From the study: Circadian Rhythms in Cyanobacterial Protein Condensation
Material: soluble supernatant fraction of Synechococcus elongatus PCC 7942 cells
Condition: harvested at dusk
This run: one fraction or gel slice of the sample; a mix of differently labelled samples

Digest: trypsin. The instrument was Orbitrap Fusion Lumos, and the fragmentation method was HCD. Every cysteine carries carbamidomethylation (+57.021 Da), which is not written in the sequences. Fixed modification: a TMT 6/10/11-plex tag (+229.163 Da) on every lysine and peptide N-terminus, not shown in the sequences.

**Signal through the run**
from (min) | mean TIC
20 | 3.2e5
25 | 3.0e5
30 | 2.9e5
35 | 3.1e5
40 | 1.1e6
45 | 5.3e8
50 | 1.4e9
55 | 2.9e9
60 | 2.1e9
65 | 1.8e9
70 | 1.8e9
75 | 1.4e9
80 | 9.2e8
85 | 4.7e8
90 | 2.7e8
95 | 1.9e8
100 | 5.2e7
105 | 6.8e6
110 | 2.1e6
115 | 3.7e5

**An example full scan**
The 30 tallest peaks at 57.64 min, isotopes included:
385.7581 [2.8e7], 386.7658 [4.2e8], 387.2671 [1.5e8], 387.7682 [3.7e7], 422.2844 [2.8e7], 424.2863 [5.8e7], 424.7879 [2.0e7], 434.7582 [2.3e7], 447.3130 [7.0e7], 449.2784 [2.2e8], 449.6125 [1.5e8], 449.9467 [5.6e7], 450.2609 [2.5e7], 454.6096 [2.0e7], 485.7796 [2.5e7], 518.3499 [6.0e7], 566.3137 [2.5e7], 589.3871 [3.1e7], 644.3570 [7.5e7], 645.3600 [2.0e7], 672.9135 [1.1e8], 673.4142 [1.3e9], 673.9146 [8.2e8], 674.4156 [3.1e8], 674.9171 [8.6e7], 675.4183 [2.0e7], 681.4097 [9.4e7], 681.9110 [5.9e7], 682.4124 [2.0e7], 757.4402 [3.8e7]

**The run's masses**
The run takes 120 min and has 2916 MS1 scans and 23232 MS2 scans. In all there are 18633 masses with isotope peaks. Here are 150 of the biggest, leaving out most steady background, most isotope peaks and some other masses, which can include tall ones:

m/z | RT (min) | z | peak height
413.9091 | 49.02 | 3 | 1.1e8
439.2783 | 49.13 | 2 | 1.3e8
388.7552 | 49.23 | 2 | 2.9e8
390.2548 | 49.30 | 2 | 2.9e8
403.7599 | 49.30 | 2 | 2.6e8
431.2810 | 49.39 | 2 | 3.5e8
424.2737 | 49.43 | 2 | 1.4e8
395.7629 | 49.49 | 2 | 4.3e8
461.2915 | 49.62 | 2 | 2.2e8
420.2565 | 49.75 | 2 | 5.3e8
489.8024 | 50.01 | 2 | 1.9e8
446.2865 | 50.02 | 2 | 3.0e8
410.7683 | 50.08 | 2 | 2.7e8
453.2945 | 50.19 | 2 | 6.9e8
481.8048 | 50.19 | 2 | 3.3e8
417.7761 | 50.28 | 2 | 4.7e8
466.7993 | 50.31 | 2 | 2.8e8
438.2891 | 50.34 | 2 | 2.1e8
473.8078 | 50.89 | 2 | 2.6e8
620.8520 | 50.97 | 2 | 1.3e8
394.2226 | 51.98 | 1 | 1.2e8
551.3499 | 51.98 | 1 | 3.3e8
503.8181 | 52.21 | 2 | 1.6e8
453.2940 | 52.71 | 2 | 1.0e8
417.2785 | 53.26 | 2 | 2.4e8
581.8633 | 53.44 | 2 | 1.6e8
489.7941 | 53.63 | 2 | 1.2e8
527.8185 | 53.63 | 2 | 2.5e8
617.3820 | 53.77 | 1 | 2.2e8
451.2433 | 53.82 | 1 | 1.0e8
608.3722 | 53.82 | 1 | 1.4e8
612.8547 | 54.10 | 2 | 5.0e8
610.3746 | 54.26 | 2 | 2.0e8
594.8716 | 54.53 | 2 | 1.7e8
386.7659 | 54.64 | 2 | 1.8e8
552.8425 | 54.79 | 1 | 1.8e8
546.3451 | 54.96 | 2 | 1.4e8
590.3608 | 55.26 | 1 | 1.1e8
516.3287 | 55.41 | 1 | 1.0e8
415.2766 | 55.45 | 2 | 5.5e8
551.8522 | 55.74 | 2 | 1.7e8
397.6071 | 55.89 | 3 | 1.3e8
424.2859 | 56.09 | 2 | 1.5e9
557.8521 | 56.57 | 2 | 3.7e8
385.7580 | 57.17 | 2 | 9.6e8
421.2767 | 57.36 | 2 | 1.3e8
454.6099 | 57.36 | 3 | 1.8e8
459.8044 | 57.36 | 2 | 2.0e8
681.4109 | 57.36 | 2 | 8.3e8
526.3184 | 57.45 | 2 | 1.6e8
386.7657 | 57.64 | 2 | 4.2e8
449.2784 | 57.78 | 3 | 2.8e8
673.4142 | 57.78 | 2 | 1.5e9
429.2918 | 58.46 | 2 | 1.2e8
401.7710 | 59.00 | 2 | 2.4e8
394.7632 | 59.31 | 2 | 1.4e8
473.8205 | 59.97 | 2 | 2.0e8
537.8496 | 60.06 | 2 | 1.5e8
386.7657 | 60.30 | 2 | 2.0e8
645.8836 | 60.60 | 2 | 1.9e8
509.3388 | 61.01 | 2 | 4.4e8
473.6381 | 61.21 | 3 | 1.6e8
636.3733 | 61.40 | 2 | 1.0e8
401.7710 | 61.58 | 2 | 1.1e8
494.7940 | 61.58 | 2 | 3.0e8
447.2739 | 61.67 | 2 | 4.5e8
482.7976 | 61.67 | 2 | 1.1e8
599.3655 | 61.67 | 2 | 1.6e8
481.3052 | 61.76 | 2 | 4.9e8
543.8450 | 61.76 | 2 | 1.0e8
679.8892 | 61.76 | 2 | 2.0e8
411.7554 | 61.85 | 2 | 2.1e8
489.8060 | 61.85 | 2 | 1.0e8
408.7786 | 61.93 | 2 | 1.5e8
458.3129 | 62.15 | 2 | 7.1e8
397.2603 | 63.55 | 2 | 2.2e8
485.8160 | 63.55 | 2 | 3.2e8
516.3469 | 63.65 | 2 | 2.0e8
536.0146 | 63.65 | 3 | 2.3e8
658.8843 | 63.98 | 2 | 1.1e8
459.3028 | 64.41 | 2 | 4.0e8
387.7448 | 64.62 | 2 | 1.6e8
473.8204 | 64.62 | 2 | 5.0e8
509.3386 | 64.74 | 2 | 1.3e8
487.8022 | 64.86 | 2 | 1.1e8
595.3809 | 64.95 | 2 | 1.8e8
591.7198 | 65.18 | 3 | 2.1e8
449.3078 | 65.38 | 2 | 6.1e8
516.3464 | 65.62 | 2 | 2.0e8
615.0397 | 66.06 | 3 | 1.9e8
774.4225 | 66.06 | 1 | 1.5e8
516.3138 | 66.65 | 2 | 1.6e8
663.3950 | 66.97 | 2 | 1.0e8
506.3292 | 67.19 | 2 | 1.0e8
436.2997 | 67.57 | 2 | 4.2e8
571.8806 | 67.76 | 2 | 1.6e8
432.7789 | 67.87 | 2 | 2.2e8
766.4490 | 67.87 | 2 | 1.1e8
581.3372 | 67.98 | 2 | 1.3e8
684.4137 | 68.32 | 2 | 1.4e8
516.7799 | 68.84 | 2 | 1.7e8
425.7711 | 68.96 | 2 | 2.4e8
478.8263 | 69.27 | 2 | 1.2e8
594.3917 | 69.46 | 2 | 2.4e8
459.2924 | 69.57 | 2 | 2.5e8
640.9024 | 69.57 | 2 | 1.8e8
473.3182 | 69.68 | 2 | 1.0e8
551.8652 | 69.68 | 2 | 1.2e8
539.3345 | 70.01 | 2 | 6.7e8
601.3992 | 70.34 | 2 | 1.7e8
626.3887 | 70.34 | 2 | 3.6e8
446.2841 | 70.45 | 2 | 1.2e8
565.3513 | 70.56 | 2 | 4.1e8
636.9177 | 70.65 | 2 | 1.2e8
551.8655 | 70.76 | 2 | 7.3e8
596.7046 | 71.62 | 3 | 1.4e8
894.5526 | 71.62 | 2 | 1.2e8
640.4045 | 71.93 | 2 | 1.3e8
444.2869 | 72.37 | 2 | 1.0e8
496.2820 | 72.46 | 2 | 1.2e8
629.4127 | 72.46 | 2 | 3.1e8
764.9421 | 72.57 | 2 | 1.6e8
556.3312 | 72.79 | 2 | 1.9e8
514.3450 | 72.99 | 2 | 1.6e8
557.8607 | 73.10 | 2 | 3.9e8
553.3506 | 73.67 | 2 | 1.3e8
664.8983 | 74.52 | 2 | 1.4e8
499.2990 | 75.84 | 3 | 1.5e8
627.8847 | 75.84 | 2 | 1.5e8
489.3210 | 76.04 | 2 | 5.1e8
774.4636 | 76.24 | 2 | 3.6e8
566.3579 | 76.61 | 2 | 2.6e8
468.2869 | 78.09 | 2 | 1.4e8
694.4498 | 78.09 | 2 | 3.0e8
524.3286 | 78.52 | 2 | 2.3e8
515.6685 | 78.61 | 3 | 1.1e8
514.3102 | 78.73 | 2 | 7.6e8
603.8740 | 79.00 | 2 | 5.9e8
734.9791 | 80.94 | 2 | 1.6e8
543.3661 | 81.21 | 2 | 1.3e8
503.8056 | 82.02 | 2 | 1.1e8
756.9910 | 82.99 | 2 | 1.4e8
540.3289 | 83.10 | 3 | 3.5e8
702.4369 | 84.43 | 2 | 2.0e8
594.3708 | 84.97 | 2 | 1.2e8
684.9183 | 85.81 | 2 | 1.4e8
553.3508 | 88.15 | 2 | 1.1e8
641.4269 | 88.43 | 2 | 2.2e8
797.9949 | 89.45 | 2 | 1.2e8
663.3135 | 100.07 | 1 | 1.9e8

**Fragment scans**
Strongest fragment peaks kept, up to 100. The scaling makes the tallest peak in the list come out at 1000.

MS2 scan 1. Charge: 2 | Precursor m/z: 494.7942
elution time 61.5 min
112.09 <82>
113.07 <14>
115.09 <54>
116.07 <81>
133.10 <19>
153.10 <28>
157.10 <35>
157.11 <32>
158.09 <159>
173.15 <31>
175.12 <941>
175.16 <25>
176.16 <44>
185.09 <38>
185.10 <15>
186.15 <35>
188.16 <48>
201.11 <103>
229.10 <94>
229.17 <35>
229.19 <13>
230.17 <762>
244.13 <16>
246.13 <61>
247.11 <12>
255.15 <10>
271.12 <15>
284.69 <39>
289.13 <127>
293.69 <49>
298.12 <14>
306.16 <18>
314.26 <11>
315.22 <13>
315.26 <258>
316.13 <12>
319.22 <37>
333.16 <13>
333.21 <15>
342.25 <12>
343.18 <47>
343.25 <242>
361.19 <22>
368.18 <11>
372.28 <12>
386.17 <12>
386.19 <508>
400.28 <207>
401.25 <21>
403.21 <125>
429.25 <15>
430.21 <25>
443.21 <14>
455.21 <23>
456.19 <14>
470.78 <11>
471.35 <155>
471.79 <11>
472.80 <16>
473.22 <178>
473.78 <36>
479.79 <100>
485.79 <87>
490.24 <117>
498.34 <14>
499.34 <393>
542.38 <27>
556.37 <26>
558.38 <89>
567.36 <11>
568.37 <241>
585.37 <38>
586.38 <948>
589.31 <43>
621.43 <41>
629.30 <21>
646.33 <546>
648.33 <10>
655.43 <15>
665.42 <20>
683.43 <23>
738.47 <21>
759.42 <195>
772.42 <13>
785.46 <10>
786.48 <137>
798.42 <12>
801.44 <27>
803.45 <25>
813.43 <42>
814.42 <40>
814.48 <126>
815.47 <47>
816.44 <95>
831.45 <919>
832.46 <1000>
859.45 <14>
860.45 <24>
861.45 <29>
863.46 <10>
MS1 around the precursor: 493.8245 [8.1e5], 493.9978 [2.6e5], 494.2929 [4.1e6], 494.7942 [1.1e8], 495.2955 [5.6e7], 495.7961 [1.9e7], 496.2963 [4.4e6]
Peaks accounted for:
- y1, 175.12
- y2, 306.16
- y3, 403.21
- y4, 490.24
- y5, 589.31
- y6, 646.33
- b1, 343.25
- b2, 400.28
- b3, 499.34
- b4, 586.38
- b5, 683.43
- y1-H2O, 157.11
- y1-NH3, 158.09
- y2-NH3, 289.13
- y3-NH3, 386.19
- y4-NH3, 473.22
- y6-NH3, 629.30
- b4-H2O, 568.37
- b5-H2O, 665.42
- a1, 315.26
- a2, 372.28
- a3, 471.35
- a4, 558.38
- a5, 655.43
- prec-H2O²⁺, 485.79
- GV internal, 157.10
- SP internal, 185.09
- PM-CO internal, 201.11
- PM internal, 229.10
- GVS internal, 244.13
- SPM-H2O internal, 298.12
- SPM internal, 316.13
- immonium R-NH3, 112.09
- whole tag, 230.17
Likeliest peptide: IGVSPMR
Confidence: 99%
Close rivals: none close

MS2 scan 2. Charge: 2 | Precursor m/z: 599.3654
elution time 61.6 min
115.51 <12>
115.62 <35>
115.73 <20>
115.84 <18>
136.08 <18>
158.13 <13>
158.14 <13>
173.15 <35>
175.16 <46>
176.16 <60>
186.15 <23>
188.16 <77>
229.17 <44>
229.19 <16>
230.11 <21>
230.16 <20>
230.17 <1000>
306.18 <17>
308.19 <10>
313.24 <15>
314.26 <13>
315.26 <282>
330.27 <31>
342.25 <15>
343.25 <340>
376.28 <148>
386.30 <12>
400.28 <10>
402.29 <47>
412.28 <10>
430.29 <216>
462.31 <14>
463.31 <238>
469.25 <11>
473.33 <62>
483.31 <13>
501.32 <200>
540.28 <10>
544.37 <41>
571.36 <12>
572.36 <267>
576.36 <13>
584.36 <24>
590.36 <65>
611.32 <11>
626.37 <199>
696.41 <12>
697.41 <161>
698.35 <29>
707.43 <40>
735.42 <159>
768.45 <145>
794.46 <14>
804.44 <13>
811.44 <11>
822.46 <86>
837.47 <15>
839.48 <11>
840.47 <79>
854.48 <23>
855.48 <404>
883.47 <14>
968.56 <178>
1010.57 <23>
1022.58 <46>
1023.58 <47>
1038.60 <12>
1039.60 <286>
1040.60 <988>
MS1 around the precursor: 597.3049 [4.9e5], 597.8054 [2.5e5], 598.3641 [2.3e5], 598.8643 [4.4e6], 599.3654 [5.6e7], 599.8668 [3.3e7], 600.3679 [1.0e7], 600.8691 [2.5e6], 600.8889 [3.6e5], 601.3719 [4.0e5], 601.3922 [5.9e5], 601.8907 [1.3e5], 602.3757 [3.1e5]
Peaks accounted for:
- y1, 376.28
- y2, 463.31
- y3, 626.37
- y4, 697.41
- y5, 768.45
- y6, 855.48
- b1, 343.25
- b2, 430.29
- b3, 501.32
- b4, 572.36
- b5, 735.42
- b6, 822.46
- y6-H2O, 837.47
- b2-H2O, 412.28
- b3-H2O, 483.31
- b6-H2O, 804.44
- a1, 315.26
- a2, 402.29
- a3, 473.33
- a4, 544.37
- a5, 707.43
- a6, 794.46
- prec-H2O²⁺, 590.36
- SAA internal, 230.11
- immonium Y, 136.08
- whole tag, 230.17
Likeliest peptide: LSAAYSK
Confidence: 99%
Close rivals: none close

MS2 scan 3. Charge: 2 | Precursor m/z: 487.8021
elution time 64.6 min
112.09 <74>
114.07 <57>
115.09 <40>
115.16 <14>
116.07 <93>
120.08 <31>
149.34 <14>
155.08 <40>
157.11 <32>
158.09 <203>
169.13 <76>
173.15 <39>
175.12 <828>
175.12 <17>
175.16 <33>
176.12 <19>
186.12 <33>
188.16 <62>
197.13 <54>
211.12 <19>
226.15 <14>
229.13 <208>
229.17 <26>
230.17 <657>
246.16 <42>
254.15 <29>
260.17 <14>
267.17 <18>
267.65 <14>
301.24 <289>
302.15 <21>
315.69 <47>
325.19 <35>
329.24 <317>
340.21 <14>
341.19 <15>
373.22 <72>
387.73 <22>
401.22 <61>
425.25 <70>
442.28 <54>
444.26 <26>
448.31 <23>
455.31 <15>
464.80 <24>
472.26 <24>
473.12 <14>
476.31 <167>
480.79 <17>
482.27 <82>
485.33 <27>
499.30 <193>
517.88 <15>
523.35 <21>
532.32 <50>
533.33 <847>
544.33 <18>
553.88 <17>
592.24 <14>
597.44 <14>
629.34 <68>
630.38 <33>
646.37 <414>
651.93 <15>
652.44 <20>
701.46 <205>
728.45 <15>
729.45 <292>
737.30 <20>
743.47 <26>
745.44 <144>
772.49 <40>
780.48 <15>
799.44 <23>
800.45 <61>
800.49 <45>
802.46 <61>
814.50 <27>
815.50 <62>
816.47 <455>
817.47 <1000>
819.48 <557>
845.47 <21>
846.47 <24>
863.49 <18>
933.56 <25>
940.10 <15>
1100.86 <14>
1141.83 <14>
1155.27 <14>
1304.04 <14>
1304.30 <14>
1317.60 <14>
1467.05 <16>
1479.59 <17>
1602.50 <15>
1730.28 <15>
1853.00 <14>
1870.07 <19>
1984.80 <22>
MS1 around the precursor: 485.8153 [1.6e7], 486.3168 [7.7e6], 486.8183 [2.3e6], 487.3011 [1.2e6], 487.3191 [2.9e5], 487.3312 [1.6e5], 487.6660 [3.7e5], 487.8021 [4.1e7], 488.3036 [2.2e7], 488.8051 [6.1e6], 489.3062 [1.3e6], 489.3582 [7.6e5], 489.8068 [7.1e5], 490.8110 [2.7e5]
Peaks accounted for:
- y1, 175.12
- y2, 246.16
- y4, 442.28
- y5, 499.30
- y6, 646.37
- b1, 329.24
- b2, 476.31
- b3, 533.33
- b4, 630.38
- b5, 729.45
- b6, 800.49
- y1-H2O, 157.11
- y1-NH3, 158.09
- y2-NH3, 229.13
- y4-NH3, 425.25
- y5-NH3, 482.27
- y6-NH3, 629.34
- a1, 301.24
- a2, 448.31
- a5, 701.46
- a6, 772.49
- GP internal, 155.08
- PV-CO internal, 169.13
- PV internal, 197.13
- GPV internal, 254.15
- FGP internal, 302.15
- GPVA internal, 325.19
- FGPV internal, 401.22
- immonium R-NH3, 112.09
- immonium F, 120.08
- whole tag, 230.17
Likeliest peptide: VFGPVAR
Confidence: 99%
Close rivals: none close

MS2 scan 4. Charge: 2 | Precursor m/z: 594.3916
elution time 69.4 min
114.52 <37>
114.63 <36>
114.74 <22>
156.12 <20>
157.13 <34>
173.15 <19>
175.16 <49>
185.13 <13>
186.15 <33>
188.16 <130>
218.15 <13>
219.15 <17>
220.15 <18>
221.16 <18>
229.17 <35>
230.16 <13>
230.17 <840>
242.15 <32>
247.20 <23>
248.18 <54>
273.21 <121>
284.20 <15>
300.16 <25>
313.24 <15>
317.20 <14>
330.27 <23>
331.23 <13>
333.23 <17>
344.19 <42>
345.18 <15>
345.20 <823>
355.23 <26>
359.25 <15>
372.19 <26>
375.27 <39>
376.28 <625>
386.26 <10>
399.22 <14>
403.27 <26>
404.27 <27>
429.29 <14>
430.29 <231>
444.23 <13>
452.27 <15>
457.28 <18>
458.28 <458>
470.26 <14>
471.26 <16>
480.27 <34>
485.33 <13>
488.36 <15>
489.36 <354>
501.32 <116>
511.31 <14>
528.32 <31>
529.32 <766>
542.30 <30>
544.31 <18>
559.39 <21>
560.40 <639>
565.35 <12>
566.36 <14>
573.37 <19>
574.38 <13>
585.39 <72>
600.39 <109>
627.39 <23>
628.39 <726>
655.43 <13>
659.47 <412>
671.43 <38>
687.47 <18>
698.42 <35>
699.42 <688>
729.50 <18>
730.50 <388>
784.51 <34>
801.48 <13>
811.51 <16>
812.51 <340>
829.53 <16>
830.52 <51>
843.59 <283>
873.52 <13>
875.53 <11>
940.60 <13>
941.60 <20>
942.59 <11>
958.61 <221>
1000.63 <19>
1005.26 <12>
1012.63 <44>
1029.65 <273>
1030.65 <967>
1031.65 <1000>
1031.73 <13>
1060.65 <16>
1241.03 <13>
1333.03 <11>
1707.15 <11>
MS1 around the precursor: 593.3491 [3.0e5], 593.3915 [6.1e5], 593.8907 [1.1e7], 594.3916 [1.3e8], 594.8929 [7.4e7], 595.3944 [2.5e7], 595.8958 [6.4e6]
Peaks accounted for:
- y1, 376.28
- y2, 489.36
- y3, 560.40
- y4, 659.47
- y5, 730.50
- y6, 843.59
- b1, 345.20
- b2, 458.28
- b3, 529.32
- b4, 628.39
- b5, 699.42
- b6, 812.51
- y1-NH3, 359.25
- b3-H2O, 511.31
- a1, 317.20
- a2, 430.29
- a3, 501.32
- a4, 600.39
- a5, 671.43
- a6, 784.51
- prec-H2O²⁺, 585.39
- LA-CO internal, 157.13
- LA internal, 185.13
- AVA internal, 242.15
- LAV internal, 284.20
- LAVA internal, 355.23
- whole tag, 230.17
Likeliest peptide: DLAVAIK
Confidence: 99%
Close rivals: none close

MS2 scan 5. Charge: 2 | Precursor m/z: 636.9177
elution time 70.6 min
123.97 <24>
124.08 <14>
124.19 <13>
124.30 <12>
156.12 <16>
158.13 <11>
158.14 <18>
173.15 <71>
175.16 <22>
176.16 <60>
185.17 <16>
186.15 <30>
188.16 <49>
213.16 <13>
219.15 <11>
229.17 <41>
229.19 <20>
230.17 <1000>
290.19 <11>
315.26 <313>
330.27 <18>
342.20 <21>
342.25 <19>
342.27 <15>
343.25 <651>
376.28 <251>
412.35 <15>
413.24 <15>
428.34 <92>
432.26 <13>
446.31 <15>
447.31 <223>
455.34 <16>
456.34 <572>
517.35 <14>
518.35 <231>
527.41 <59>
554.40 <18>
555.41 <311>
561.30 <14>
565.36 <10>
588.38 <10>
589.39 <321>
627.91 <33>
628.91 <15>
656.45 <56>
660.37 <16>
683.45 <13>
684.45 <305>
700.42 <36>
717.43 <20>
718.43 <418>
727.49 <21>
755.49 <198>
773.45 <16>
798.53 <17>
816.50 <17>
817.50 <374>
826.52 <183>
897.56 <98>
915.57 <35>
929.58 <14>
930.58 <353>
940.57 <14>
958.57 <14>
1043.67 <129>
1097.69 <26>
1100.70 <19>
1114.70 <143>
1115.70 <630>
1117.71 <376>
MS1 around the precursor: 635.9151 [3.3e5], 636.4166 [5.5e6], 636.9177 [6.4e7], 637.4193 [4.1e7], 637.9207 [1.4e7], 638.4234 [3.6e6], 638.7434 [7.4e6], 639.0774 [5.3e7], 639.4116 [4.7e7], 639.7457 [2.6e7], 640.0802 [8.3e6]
Peaks accounted for:
- y1, 376.28
- y2, 447.31
- y3, 518.35
- y4, 589.39
- y5, 718.43
- y6, 817.50
- y7, 930.58
- b1, 343.25
- b2, 456.34
- b3, 555.41
- b4, 684.45
- b5, 755.49
- b6, 826.52
- b7, 897.56
- y5-H2O, 700.42
- a1, 315.26
- a2, 428.34
- a3, 527.41
- a4, 656.45
- a5, 727.49
- a6, 798.53
- prec-H2O²⁺, 627.91
- LV-CO internal, 185.17
- LV internal, 213.16
- LVE internal, 342.20
- LVEA internal, 413.24
- whole tag, 230.17
Likeliest peptide: LLVEAAAK
Confidence: 99%
Close rivals: none close

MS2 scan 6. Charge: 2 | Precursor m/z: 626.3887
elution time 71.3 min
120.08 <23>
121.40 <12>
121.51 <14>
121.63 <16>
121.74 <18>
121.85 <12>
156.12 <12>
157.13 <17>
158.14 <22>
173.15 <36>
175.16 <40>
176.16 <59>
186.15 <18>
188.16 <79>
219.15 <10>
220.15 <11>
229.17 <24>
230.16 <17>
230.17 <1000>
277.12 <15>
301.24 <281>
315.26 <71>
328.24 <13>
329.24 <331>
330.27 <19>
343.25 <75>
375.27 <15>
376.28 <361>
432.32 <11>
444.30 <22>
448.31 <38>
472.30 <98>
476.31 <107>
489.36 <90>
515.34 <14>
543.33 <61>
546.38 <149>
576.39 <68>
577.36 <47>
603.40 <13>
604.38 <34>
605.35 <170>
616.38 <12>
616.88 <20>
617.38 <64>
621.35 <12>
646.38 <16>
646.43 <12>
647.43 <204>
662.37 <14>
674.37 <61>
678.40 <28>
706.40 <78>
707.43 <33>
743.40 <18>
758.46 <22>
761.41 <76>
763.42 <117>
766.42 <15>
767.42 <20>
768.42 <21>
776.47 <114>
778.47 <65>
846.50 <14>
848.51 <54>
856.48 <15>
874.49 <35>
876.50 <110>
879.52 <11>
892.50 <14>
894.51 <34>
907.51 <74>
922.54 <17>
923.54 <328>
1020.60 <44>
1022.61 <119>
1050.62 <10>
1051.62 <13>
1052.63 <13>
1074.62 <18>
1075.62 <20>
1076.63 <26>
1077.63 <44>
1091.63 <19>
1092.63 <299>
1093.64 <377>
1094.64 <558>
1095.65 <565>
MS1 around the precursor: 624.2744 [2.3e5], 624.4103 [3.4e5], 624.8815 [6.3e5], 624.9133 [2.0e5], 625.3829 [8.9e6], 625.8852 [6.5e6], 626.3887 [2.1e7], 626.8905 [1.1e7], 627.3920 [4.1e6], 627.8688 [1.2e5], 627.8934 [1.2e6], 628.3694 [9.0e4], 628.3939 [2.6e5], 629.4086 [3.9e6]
Peaks accounted for:
- y1, 376.28
- y2, 489.36
- y3, 546.38
- y4, 647.43
- y5, 776.47
- y6, 923.54
- b1, 329.24
- b2, 476.31
- b3, 605.35
- b4, 706.40
- b5, 763.42
- b6, 876.50
- y5-H2O, 758.46
- a1, 301.24
- a2, 448.31
- a3, 577.36
- a4, 678.40
- a6, 848.51
- prec-H2O²⁺, 617.38
- immonium F, 120.08
- whole tag, 230.17
Likeliest peptide: VFETGIK
Confidence: 99%
Close rivals: none close

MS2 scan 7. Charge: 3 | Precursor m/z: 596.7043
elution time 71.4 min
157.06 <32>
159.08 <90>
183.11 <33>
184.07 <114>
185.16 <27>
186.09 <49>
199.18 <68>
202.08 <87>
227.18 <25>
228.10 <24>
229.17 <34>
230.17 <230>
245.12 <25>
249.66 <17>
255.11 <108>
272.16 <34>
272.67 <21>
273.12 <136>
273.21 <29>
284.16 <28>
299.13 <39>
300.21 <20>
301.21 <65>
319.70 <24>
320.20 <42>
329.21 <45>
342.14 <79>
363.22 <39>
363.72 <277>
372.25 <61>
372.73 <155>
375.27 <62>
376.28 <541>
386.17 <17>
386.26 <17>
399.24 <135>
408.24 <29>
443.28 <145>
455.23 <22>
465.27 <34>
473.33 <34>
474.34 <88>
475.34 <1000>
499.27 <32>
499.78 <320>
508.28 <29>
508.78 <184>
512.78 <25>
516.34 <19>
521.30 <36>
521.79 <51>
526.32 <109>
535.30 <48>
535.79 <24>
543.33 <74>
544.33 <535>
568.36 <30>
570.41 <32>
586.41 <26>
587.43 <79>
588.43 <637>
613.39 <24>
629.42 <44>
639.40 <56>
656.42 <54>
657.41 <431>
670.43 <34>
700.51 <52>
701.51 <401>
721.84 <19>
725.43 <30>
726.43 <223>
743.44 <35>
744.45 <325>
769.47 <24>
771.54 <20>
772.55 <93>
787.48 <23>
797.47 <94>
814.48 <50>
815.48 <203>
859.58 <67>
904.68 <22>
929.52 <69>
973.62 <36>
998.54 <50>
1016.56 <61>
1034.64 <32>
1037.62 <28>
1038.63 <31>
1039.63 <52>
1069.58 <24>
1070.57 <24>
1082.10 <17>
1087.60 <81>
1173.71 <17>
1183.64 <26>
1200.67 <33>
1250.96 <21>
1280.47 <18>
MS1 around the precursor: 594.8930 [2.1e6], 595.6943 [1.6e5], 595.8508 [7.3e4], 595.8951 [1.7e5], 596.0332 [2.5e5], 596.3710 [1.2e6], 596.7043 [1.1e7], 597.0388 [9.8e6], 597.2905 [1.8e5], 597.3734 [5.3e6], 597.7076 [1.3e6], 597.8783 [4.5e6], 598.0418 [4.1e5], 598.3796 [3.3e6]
Peaks accounted for:
- y1, 376.28
- y2, 475.34
- y3, 588.43
- y4, 701.51
- y5, 772.55
- y6, 859.58
- y7, 973.62
- b1, 301.21
- b2, 372.25
- b3, 443.28
- b4, 544.33
- b5, 657.41
- b6, 744.45
- b7, 815.48
- b8, 929.52
- b9, 1016.56
- b10, 1087.60
- b11, 1200.67
- y3-H2O, 570.41
- b4-H2O, 526.32
- b5-H2O, 639.40
- b6-H2O, 726.43
- b7-H2O, 797.47
- b9-H2O, 998.54
- b10-H2O, 1069.58
- b10-NH3, 1070.57
- b11-NH3, 1183.64
- a1, 273.21
- a4, 516.34
- a5, 629.42
- a7, 787.48
- SA internal, 159.08
- NS-H2O internal, 184.07
- AN internal, 186.09
- LI-CO internal, 199.18
- NS internal, 202.08
- LI internal, 227.18
- SAN-H2O internal, 255.11
- ISA internal, 272.16
- SAN internal, 273.12
- whole tag, 230.17
Likeliest peptide: AAATISANSALIVK
Confidence: 99%
Close rivals: none close

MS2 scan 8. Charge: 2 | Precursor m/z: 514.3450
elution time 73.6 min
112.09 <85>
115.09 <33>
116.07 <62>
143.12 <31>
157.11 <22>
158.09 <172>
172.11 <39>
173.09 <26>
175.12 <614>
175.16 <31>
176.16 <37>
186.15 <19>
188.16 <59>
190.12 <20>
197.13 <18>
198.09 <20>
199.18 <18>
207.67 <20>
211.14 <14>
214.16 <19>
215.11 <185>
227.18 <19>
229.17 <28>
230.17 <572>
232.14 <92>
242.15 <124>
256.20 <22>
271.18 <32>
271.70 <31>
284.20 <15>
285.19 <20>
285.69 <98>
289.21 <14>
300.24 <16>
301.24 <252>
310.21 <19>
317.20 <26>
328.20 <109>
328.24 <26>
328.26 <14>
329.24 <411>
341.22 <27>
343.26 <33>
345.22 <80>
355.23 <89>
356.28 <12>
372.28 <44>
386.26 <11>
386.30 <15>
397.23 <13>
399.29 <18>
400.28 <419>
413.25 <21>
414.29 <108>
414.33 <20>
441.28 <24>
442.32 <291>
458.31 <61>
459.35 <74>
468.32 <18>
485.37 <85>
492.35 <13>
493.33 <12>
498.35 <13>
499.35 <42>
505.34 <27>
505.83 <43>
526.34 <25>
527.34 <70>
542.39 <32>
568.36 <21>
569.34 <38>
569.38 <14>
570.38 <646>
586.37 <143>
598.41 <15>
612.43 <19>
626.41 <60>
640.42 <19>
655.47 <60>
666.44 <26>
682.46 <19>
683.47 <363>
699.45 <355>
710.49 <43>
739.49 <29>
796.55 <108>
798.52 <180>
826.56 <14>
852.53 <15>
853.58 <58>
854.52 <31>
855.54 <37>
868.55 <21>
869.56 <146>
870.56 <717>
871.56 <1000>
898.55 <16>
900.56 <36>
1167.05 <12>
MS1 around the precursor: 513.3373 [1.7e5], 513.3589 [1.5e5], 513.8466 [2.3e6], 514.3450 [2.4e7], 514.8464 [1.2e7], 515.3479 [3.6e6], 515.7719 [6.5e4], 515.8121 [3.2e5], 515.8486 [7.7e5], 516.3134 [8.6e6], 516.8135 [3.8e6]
Peaks accounted for:
- y1, 175.12
- y2, 232.14
- y3, 345.22
- y4, 458.31
- y5, 586.37
- y6, 699.45
- b1, 329.24
- b2, 442.32
- b3, 570.38
- b4, 683.47
- b5, 796.55
- y1-H2O, 157.11
- y1-NH3, 158.09
- y2-NH3, 215.11
- y3-NH3, 328.20
- y4-NH3, 441.28
- y5-NH3, 569.34
- b4-NH3, 666.44
- a1, 301.24
- a2, 414.33
- a3, 542.39
- a4, 655.47
- prec-H2O²⁺, 505.34
- prec-NH3²⁺, 505.83
- IL-CO internal, 199.18
- IQ-CO internal, 214.16
- IL internal, 227.18
- IQ internal, 242.15
- ILG internal, 284.20
- IQI internal, 355.23
- IQIL internal, 468.32
- immonium R-NH3, 112.09
- whole tag, 230.17
Likeliest peptide: VIQILGR
Confidence: 99%
Close rivals: none close
Probably mixed in: SPIVLLR (2+, m/z 513.85): b3 527.34, b4 626.41, y6 710.49, b5 739.49

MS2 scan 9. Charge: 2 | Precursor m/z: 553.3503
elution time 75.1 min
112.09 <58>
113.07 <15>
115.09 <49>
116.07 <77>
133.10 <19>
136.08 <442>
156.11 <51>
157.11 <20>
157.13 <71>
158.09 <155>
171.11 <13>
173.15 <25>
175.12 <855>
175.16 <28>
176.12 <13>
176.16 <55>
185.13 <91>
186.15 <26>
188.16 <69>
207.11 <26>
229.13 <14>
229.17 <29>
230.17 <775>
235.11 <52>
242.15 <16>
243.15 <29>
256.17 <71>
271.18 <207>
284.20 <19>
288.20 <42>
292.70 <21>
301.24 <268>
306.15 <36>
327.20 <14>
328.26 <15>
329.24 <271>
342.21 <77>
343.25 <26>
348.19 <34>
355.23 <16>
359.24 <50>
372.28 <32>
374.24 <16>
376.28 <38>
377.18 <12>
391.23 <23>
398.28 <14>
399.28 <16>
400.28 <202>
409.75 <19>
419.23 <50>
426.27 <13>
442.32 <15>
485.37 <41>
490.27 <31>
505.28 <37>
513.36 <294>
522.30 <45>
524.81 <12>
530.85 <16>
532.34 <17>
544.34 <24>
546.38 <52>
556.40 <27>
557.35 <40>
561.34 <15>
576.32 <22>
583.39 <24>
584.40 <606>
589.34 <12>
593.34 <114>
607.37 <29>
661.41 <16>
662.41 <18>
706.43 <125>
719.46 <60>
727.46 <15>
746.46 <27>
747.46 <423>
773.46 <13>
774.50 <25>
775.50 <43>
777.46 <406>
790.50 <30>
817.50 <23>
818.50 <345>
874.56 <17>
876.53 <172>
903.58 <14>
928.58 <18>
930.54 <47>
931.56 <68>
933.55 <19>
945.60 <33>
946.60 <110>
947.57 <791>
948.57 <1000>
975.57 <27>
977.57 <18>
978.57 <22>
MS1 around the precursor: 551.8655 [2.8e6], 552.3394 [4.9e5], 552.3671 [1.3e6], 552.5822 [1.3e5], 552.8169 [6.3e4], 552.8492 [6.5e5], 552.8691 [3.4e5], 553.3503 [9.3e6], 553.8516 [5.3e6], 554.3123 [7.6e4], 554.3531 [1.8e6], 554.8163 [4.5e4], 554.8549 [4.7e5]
Peaks accounted for:
- y1, 175.12
- y2, 288.20
- y3, 359.24
- y4, 522.30
- y5, 593.34
- y6, 706.43
- y7, 777.46
- b1, 329.24
- b2, 400.28
- b3, 513.36
- b4, 584.40
- b5, 747.46
- b6, 818.50
- y1-H2O, 157.11
- y1-NH3, 158.09
- y2-NH3, 271.18
- y3-NH3, 342.21
- y4-NH3, 505.28
- y5-NH3, 576.32
- a1, 301.24
- a2, 372.28
- a3, 485.37
- a4, 556.40
- a5, 719.46
- a6, 790.50
- prec-H2O²⁺, 544.34
- AL-CO internal, 157.13
- AL internal, 185.13
- AY-CO internal, 207.11
- AY internal, 235.11
- ALA internal, 256.17
- AYA internal, 306.15
- LAY internal, 348.19
- ALAY internal, 419.23
- immonium R-NH3, 112.09
- immonium Y, 136.08
- whole tag, 230.17
Likeliest peptide: VALAYALR
Confidence: 99%
Close rivals: none close

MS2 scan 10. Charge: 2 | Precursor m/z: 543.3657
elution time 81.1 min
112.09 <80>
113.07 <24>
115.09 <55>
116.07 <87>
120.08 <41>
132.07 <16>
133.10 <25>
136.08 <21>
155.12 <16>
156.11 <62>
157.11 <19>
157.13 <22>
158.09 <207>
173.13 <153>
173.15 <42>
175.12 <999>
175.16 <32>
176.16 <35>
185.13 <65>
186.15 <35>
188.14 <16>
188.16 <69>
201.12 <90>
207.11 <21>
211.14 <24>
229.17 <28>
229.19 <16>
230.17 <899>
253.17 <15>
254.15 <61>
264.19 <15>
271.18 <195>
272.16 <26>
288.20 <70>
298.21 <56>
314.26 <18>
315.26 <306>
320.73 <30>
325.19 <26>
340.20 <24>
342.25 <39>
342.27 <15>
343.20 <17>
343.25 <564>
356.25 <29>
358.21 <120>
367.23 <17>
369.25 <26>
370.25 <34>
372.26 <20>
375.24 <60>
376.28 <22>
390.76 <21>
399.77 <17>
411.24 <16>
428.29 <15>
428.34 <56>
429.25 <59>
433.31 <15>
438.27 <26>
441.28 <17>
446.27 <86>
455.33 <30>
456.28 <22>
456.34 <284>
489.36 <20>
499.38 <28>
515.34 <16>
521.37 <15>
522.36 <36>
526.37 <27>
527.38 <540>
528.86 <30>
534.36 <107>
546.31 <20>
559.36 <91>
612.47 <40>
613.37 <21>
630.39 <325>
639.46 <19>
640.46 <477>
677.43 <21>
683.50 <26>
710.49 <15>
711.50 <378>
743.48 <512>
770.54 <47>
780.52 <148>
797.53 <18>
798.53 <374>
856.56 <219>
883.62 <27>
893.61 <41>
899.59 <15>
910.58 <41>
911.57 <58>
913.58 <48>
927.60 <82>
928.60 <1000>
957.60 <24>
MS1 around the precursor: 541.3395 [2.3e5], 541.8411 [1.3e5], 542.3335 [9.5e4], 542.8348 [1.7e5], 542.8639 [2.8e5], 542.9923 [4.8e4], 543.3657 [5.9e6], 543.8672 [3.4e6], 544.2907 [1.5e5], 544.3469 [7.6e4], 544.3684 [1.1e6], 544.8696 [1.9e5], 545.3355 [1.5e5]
Peaks accounted for:
- y1, 175.12
- y2, 288.20
- y3, 375.24
- y4, 446.27
- y5, 559.36
- y6, 630.39
- y7, 743.48
- b1, 343.25
- b2, 456.34
- b3, 527.38
- b4, 640.46
- b5, 711.50
- b6, 798.53
- y1-H2O, 157.11
- y1-NH3, 158.09
- y2-NH3, 271.18
- y3-NH3, 358.21
- y4-NH3, 429.25
- y6-NH3, 613.37
- b6-H2O, 780.52
- b7-H2O, 893.61
- a1, 315.26
- a2, 428.34
- a3, 499.38
- a4, 612.47
- a5, 683.50
- a6, 770.54
- prec-H2O²⁺, 534.36
- IA-CO internal, 157.13
- SL-CO internal, 173.13
- IA internal, 185.13
- SL internal, 201.12
- LAS-H2O internal, 254.15
- LAS internal, 272.16
- IAL internal, 298.21
- ALAS internal, 343.20
- IALA internal, 369.25
- immonium R-NH3, 112.09
- whole tag, 230.17
Likeliest peptide: LIALASLR
Confidence: 99%
Close rivals: none close

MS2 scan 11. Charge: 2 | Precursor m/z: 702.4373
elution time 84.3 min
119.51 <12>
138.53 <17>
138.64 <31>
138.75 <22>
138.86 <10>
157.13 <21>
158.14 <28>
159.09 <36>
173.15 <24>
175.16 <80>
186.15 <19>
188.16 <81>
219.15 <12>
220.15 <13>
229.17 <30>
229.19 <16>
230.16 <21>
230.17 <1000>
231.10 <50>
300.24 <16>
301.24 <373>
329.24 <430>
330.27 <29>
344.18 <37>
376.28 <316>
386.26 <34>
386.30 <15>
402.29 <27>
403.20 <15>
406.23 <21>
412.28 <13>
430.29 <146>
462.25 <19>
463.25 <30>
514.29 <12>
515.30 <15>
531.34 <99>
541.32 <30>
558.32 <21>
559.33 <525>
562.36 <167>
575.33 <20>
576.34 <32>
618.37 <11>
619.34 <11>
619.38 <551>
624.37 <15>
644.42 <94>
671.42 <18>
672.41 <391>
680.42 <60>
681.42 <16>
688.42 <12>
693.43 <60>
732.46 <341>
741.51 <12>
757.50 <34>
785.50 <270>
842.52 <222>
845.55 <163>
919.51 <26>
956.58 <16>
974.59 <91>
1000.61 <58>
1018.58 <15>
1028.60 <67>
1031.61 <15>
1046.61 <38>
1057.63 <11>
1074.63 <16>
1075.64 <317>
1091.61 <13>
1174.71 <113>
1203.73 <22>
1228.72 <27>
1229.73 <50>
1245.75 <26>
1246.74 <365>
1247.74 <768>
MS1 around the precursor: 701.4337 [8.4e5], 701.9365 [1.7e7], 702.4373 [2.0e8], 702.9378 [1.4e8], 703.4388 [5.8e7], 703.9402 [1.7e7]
Peaks accounted for:
- y1, 376.28
- y2, 562.36
- y3, 619.38
- y4, 732.46
- y5, 845.55
- y6, 974.59
- y7, 1075.64
- b1, 329.24
- b2, 430.29
- b3, 559.33
- b4, 672.41
- b5, 785.50
- b6, 842.52
- b7, 1028.60
- y6-H2O, 956.58
- y7-H2O, 1057.63
- b2-H2O, 412.28
- b3-H2O, 541.32
- a1, 301.24
- a2, 402.29
- a3, 531.34
- a4, 644.42
- a5, 757.50
- a7, 1000.61
- prec-H2O²⁺, 693.43
- TE internal, 231.10
- TEI internal, 344.18
- immonium W, 159.09
- whole tag, 230.17
Likeliest peptide: VTEILGWK
Confidence: 99%
Close rivals: none close

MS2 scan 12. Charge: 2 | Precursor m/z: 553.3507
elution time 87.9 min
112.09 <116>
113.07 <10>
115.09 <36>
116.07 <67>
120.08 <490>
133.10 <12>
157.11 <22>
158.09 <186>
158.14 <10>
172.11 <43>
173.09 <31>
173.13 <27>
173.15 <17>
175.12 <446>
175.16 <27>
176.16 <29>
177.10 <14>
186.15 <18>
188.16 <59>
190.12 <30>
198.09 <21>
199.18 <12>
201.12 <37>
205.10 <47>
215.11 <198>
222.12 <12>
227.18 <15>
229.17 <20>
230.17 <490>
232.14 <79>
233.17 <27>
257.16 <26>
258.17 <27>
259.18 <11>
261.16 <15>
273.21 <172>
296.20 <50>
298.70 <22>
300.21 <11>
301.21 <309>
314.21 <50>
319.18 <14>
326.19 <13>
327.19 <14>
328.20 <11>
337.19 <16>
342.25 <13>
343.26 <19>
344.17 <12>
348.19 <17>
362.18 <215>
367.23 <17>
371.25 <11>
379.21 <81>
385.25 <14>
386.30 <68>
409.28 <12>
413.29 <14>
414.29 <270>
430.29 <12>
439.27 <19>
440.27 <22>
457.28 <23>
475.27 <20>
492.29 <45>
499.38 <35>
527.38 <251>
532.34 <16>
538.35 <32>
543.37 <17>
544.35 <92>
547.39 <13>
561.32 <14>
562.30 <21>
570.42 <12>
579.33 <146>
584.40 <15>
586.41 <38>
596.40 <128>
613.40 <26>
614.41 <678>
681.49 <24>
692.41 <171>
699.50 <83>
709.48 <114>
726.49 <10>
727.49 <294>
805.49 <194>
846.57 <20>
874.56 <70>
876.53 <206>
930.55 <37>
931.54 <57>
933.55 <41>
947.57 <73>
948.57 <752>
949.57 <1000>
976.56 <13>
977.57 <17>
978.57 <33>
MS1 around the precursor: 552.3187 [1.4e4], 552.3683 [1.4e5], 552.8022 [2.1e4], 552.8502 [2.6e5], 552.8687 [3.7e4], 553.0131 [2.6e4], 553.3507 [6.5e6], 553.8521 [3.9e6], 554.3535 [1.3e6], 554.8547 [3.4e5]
Peaks accounted for:
- y1, 175.12
- y2, 232.14
- y3, 379.21
- y4, 492.29
- y5, 579.33
- y6, 692.41
- y7, 805.49
- b1, 301.21
- b2, 414.29
- b3, 527.38
- b4, 614.41
- b5, 727.49
- b6, 874.56
- y1-H2O, 157.11
- y1-NH3, 158.09
- y2-NH3, 215.11
- y3-NH3, 362.18
- y4-NH3, 475.27
- y5-H2O, 561.32
- y5-NH3, 562.30
- b4-H2O, 596.40
- b5-H2O, 709.48
- a1, 273.21
- a2, 386.30
- a3, 499.38
- a4, 586.41
- a5, 699.50
- a6, 846.57
- prec-H2O²⁺, 544.35
- LS-CO internal, 173.13
- FG-CO internal, 177.10
- LL-CO internal, 199.18
- LS internal, 201.12
- FG internal, 205.10
- LL internal, 227.18
- IF-CO internal, 233.17
- IF internal, 261.16
- LLS-H2O internal, 296.20
- LLS internal, 314.21
- SIF internal, 348.19
- immonium R-NH3, 112.09
- immonium F, 120.08
- whole tag, 230.17
Likeliest peptide: ALLSIFGR
Confidence: 99%
Close rivals: none close

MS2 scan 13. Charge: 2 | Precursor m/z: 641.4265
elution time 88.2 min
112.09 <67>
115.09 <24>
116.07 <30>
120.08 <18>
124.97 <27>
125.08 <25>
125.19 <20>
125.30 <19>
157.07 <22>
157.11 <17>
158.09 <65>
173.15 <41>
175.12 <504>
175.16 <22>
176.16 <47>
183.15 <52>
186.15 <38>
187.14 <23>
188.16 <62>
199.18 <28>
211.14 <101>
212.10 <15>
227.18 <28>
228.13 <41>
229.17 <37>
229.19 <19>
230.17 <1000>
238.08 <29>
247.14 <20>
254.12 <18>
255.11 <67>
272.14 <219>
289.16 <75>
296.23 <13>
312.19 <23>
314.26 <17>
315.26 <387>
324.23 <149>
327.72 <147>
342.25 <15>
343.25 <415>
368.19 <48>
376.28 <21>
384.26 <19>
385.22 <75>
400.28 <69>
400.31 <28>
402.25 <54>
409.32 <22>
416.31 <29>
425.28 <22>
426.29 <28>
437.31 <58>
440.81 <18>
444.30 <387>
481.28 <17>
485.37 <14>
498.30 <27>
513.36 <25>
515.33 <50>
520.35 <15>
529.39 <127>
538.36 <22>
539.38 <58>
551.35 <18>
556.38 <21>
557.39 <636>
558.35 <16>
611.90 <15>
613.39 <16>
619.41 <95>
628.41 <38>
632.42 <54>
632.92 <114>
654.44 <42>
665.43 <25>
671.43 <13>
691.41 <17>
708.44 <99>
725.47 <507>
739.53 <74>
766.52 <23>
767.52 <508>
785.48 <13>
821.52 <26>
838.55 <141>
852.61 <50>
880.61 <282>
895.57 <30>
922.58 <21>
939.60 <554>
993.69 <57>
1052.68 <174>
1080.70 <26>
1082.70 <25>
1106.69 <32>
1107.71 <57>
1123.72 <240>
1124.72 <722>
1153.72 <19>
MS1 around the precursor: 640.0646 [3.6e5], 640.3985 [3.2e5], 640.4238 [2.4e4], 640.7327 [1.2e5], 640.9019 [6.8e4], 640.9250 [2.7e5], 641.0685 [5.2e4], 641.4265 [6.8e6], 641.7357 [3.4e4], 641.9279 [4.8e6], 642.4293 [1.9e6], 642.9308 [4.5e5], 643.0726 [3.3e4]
Peaks accounted for:
- y1, 175.12
- y2, 289.16
- y3, 402.25
- y4, 515.33
- y5, 628.41
- y6, 725.47
- y7, 838.55
- y8, 939.60
- b1, 343.25
- b2, 444.30
- b3, 557.39
- b4, 654.44
- b5, 767.52
- b6, 880.61
- b7, 993.69
- y1-H2O, 157.11
- y1-NH3, 158.09
- y2-NH3, 272.14
- y3-NH3, 385.22
- y4-NH3, 498.30
- y6-NH3, 708.44
- y7-NH3, 821.52
- y8-NH3, 922.58
- b2-H2O, 426.29
- b3-H2O, 539.38
- a1, 315.26
- a2, 416.31
- a3, 529.39
- a5, 739.53
- a6, 852.61
- prec-H2O²⁺, 632.42
- prec-NH3²⁺, 632.92
- LP-CO internal, 183.15
- LL-CO internal, 199.18
- LP internal, 211.14
- LL internal, 227.18
- LN internal, 228.13
- TLP internal, 312.19
- LPL internal, 324.23
- TLPL internal, 425.28
- LPLL internal, 437.31
- PLLLN internal, 551.35
- immonium R-NH3, 112.09
- whole tag, 230.17
Likeliest peptide: ITLPLLLNR
Confidence: 99%
Close rivals: none close

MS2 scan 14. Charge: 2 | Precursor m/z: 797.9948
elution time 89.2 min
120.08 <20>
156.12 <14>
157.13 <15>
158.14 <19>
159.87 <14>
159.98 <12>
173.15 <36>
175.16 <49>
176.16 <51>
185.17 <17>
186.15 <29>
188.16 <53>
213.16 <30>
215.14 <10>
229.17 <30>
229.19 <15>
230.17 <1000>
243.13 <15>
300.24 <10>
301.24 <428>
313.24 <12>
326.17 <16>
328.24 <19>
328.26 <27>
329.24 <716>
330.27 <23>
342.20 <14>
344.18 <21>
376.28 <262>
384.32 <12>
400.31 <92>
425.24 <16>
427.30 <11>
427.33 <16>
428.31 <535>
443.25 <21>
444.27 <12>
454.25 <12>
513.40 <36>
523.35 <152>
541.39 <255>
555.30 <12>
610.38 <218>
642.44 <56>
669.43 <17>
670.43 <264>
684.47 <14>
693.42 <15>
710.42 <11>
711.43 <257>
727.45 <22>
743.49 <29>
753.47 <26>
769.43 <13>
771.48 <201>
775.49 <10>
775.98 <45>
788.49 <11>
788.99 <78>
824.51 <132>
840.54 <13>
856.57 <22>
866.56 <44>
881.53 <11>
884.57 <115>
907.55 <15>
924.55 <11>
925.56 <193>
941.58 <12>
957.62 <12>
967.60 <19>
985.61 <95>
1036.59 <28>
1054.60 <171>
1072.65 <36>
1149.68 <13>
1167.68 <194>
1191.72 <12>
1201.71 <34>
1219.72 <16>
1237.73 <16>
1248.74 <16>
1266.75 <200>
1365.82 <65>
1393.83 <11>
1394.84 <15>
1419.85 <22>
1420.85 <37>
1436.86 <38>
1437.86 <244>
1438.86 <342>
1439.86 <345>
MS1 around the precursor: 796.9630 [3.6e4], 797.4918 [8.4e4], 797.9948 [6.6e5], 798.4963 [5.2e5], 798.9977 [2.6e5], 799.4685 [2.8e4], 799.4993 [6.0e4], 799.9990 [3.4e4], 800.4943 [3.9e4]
Peaks accounted for:
- y1, 376.28
- y2, 523.35
- y3, 610.38
- y4, 711.43
- y5, 824.51
- y6, 925.56
- y7, 1054.60
- y8, 1167.68
- y9, 1266.75
- b1, 329.24
- b2, 428.31
- b3, 541.39
- b4, 670.43
- b5, 771.48
- b6, 884.57
- b7, 985.61
- b8, 1072.65
- b9, 1219.72
- y4-H2O, 693.42
- y6-H2O, 907.55
- y7-H2O, 1036.59
- y8-H2O, 1149.68
- y9-H2O, 1248.74
- b5-H2O, 753.47
- b6-H2O, 866.56
- b7-H2O, 967.60
- b9-H2O, 1201.71
- a1, 301.24
- a2, 400.31
- a3, 513.40
- a4, 642.44
- a5, 743.49
- a6, 856.57
- a7, 957.62
- a9, 1191.72
- prec-H2O²⁺, 788.99
- VL-CO internal, 185.17
- VL internal, 213.16
- TL internal, 215.14
- LE internal, 243.13
- LET-H2O internal, 326.17
- VLE internal, 342.20
- LET internal, 344.18
- VLET internal, 443.25
- immonium F, 120.08
- whole tag, 230.17
Likeliest peptide: VVLETLTSFK
Confidence: 99%
Close rivals: none close

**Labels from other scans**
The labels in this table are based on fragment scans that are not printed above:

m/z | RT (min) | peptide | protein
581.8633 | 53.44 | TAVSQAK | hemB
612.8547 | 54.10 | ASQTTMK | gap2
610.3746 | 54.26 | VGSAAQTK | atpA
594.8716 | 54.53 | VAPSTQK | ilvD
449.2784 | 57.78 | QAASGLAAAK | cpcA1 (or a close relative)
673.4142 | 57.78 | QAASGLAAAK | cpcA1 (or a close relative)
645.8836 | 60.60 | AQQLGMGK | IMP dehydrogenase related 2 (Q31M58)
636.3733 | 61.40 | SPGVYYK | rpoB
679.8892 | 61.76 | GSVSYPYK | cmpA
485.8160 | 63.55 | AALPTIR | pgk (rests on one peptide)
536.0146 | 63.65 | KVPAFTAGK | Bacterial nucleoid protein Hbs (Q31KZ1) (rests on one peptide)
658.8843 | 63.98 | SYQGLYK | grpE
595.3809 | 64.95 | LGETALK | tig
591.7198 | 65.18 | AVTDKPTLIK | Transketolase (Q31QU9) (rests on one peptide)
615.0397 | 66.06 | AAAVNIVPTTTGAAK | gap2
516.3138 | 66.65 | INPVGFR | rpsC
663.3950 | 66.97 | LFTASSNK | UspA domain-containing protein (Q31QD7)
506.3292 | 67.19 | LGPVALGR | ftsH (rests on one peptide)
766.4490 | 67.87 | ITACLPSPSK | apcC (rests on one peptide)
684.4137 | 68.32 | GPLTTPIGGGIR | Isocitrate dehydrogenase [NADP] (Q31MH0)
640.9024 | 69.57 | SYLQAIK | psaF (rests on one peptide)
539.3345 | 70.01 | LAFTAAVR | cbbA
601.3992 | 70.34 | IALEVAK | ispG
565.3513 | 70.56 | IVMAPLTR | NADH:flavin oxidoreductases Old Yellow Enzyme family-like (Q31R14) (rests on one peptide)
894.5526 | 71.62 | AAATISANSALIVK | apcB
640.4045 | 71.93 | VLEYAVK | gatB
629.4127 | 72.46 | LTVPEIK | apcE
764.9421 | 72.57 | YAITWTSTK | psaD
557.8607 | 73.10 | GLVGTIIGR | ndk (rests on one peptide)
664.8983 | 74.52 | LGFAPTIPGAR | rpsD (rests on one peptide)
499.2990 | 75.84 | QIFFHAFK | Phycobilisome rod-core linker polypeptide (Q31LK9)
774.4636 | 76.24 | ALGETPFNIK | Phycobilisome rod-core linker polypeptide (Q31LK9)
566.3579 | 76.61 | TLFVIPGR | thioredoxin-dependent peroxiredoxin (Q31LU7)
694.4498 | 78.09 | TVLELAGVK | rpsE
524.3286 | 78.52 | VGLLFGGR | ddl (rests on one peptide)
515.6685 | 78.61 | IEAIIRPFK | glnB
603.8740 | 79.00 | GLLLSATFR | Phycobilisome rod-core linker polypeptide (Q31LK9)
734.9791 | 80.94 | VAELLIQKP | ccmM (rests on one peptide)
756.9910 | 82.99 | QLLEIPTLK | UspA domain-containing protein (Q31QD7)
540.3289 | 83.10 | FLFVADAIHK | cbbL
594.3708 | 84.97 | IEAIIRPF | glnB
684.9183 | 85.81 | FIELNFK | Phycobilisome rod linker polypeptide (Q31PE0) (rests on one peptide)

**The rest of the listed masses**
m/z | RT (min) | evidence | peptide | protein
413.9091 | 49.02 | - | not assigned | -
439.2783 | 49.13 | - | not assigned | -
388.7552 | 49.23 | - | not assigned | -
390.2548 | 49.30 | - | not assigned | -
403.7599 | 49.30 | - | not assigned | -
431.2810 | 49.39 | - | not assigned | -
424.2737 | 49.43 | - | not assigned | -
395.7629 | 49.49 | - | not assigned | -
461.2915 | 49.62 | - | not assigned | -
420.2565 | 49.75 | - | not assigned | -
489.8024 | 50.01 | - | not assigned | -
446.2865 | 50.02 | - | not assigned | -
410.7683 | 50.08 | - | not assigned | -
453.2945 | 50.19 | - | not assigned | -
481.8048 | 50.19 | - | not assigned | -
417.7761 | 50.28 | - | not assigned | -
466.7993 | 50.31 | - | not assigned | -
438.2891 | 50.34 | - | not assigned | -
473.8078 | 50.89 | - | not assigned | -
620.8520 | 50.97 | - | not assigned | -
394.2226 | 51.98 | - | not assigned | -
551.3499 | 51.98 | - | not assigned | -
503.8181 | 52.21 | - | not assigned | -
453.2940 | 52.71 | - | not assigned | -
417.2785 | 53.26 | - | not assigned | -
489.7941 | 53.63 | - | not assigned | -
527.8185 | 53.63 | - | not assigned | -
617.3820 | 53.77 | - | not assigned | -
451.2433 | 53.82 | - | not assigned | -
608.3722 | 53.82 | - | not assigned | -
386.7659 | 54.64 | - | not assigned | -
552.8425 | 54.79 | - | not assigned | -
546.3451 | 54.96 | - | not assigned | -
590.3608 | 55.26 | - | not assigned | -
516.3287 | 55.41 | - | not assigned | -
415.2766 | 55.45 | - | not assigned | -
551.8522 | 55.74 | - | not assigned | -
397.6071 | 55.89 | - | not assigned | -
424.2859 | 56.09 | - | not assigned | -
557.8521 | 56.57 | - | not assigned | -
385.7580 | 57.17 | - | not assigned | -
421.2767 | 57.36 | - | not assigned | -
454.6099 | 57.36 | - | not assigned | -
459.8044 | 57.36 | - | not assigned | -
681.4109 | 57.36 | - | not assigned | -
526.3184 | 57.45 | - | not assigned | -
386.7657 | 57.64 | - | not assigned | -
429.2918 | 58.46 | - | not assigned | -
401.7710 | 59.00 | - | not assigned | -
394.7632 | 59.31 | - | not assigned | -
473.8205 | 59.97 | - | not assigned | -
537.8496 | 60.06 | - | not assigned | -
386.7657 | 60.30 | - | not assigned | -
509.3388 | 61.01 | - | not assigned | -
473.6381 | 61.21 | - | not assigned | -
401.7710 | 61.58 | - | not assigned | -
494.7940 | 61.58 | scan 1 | IGVSPMR | grpE
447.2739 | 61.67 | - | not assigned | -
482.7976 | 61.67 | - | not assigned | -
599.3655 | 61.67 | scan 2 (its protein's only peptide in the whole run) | LSAAYSK | rpsT (rests on one peptide)
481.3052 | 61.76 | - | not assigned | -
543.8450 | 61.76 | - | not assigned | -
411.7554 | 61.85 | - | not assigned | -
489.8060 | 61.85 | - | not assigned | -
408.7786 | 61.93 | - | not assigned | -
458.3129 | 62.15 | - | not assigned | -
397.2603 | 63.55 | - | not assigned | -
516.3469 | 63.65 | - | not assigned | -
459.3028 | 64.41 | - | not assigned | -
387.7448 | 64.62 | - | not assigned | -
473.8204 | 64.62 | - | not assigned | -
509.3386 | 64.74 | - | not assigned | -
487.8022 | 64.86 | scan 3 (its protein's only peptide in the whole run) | VFGPVAR | rplN (rests on one peptide)
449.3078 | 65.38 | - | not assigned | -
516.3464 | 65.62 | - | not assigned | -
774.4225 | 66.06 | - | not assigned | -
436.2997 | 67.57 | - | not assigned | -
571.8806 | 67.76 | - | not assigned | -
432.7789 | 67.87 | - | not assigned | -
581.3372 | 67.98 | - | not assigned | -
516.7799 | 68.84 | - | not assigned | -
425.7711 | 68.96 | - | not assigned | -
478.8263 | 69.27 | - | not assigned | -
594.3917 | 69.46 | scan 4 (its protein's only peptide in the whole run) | DLAVAIK | rpsR (rests on one peptide)
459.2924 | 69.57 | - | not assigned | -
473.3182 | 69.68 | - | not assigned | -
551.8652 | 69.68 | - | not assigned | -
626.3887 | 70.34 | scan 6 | VFETGIK | atpD
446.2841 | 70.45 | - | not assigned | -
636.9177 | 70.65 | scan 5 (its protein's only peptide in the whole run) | LLVEAAAK | argG (rests on one peptide)
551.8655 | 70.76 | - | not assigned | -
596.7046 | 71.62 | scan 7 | AAATISANSALIVK | apcB
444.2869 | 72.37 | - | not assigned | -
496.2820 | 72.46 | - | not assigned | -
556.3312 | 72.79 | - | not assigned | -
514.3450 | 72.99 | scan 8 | VIQILGR | ATPase (Q31RM7)
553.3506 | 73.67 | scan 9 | VALAYALR | Probable porin (Q31N75)
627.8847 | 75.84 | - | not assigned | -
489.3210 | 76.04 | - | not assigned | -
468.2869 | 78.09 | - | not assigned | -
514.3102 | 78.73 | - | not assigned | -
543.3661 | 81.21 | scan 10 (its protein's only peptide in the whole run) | LIALASLR | PBS lyase HEAT-like repeat (Q31MG8) (rests on one peptide)
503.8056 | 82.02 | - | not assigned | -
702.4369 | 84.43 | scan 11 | VTEILGWK | ppa
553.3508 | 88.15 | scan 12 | ALLSIFGR | nusG
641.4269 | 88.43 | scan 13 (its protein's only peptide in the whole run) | ITLPLLLNR | DUF2996 domain-containing protein (Q31LY1) (rests on one peptide)
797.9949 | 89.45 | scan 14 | VVLETLTSFK | hemB
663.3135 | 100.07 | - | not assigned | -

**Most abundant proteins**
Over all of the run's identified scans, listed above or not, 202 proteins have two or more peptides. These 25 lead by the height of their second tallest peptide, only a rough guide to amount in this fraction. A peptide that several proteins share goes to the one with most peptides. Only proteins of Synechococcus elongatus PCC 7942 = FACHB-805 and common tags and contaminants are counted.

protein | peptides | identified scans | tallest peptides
Phycobilisome rod-core linker polypeptide (Synpcc7942_2030, Q31LK9) | 8 | 143 | 5.9e8 3.6e8 1.5e8
Glyceraldehyde-3-phosphate dehydrogenase (gap2, Q9R6W2) | 9 | 122 | 5.0e8 1.9e8 9.4e7
Delta-aminolevulinic acid dehydratase (hemB, P43087) | 3 | 64 | 1.6e8 1.2e8 1.1e6
Nitrogen regulatory protein P-II (glnB, P0A3F4) | 2 | 16 | 1.2e8 1.1e8
Protein GrpE (grpE, Q59984) | 2 | 6 | 3.0e8 1.1e8
UspA domain-containing protein (Synpcc7942_0700, Q31QD7) | 4 | 36 | 1.4e8 1.0e8 6.4e6
thioredoxin-dependent peroxiredoxin (Synpcc7942_1942, Q31LU7) | 4 | 57 | 2.6e8 9.8e7 2.7e6
ATP synthase subunit alpha (atpA, Q31RF1) | 4 | 26 | 2.0e8 9.8e7 2.8e6
Dihydroxy-acid dehydratase (ilvD, Q31QL1) | 3 | 24 | 1.7e8 9.3e7 3.7e7
DNA-directed RNA polymerase subunit beta (rpoB, Q31N17) | 5 | 22 | 1.0e8 8.5e7 3.2e7
Transcription termination/antitermination protein NusG (nusG, Q31QK2) | 2 | 16 | 1.1e8 8.3e7
Photosystem I reaction center subunit II (psaD, P23076) | 3 | 86 | 1.6e8 8.0e7 8.5e6
Small ribosomal subunit protein uS5 (rpsE, Q31L23) | 2 | 31 | 3.0e8 7.9e7
Trigger factor (tig, Q935Z3) | 4 | 33 | 1.8e8 7.7e7 2.8e7
Ribulose bisphosphate carboxylase large chain (cbbL, Q31NB3) | 8 | 48 | 3.5e8 6.6e7 2.0e7
Small ribosomal subunit protein uS3 (rpsC, Q31L13) | 3 | 6 | 1.6e8 6.3e7 2.3e6
Large ribosomal subunit protein uL5 (rplE, Q31L19) | 3 | 36 | 1.5e8 5.5e7 2.4e6
Isocitrate dehydrogenase [NADP] (Synpcc7942_1719, Q31MH0) | 4 | 21 | 1.4e8 5.4e7 1.1e7
Allophycocyanin beta chain (apcB, P06113) | 10 | 119 | 1.4e8 5.1e7 3.3e7
IMP dehydrogenase related 2 (Synpcc7942_1831, Q31M58) | 3 | 60 | 1.9e8 4.7e7 1.6e6
Probable porin (Synpcc7942_1464, Q31N75) | 6 | 35 | 1.3e8 4.2e7 8.2e6
Large ribosomal subunit protein uL3 (rplC, Q31L07) | 3 | 31 | 4.1e7 3.9e7 2.5e7
Polyribonucleotide nucleotidyltransferase (pnp, Q31KE9) | 3 | 22 | 7.8e7 3.9e7 9.6e5
Inorganic pyrophosphatase (ppa, Q31NF6) | 2 | 35 | 2.0e8 3.8e7
Glycine--tRNA ligase beta subunit (glyS, Q31SB9) | 3 | 19 | 6.2e7 3.7e7 1.3e6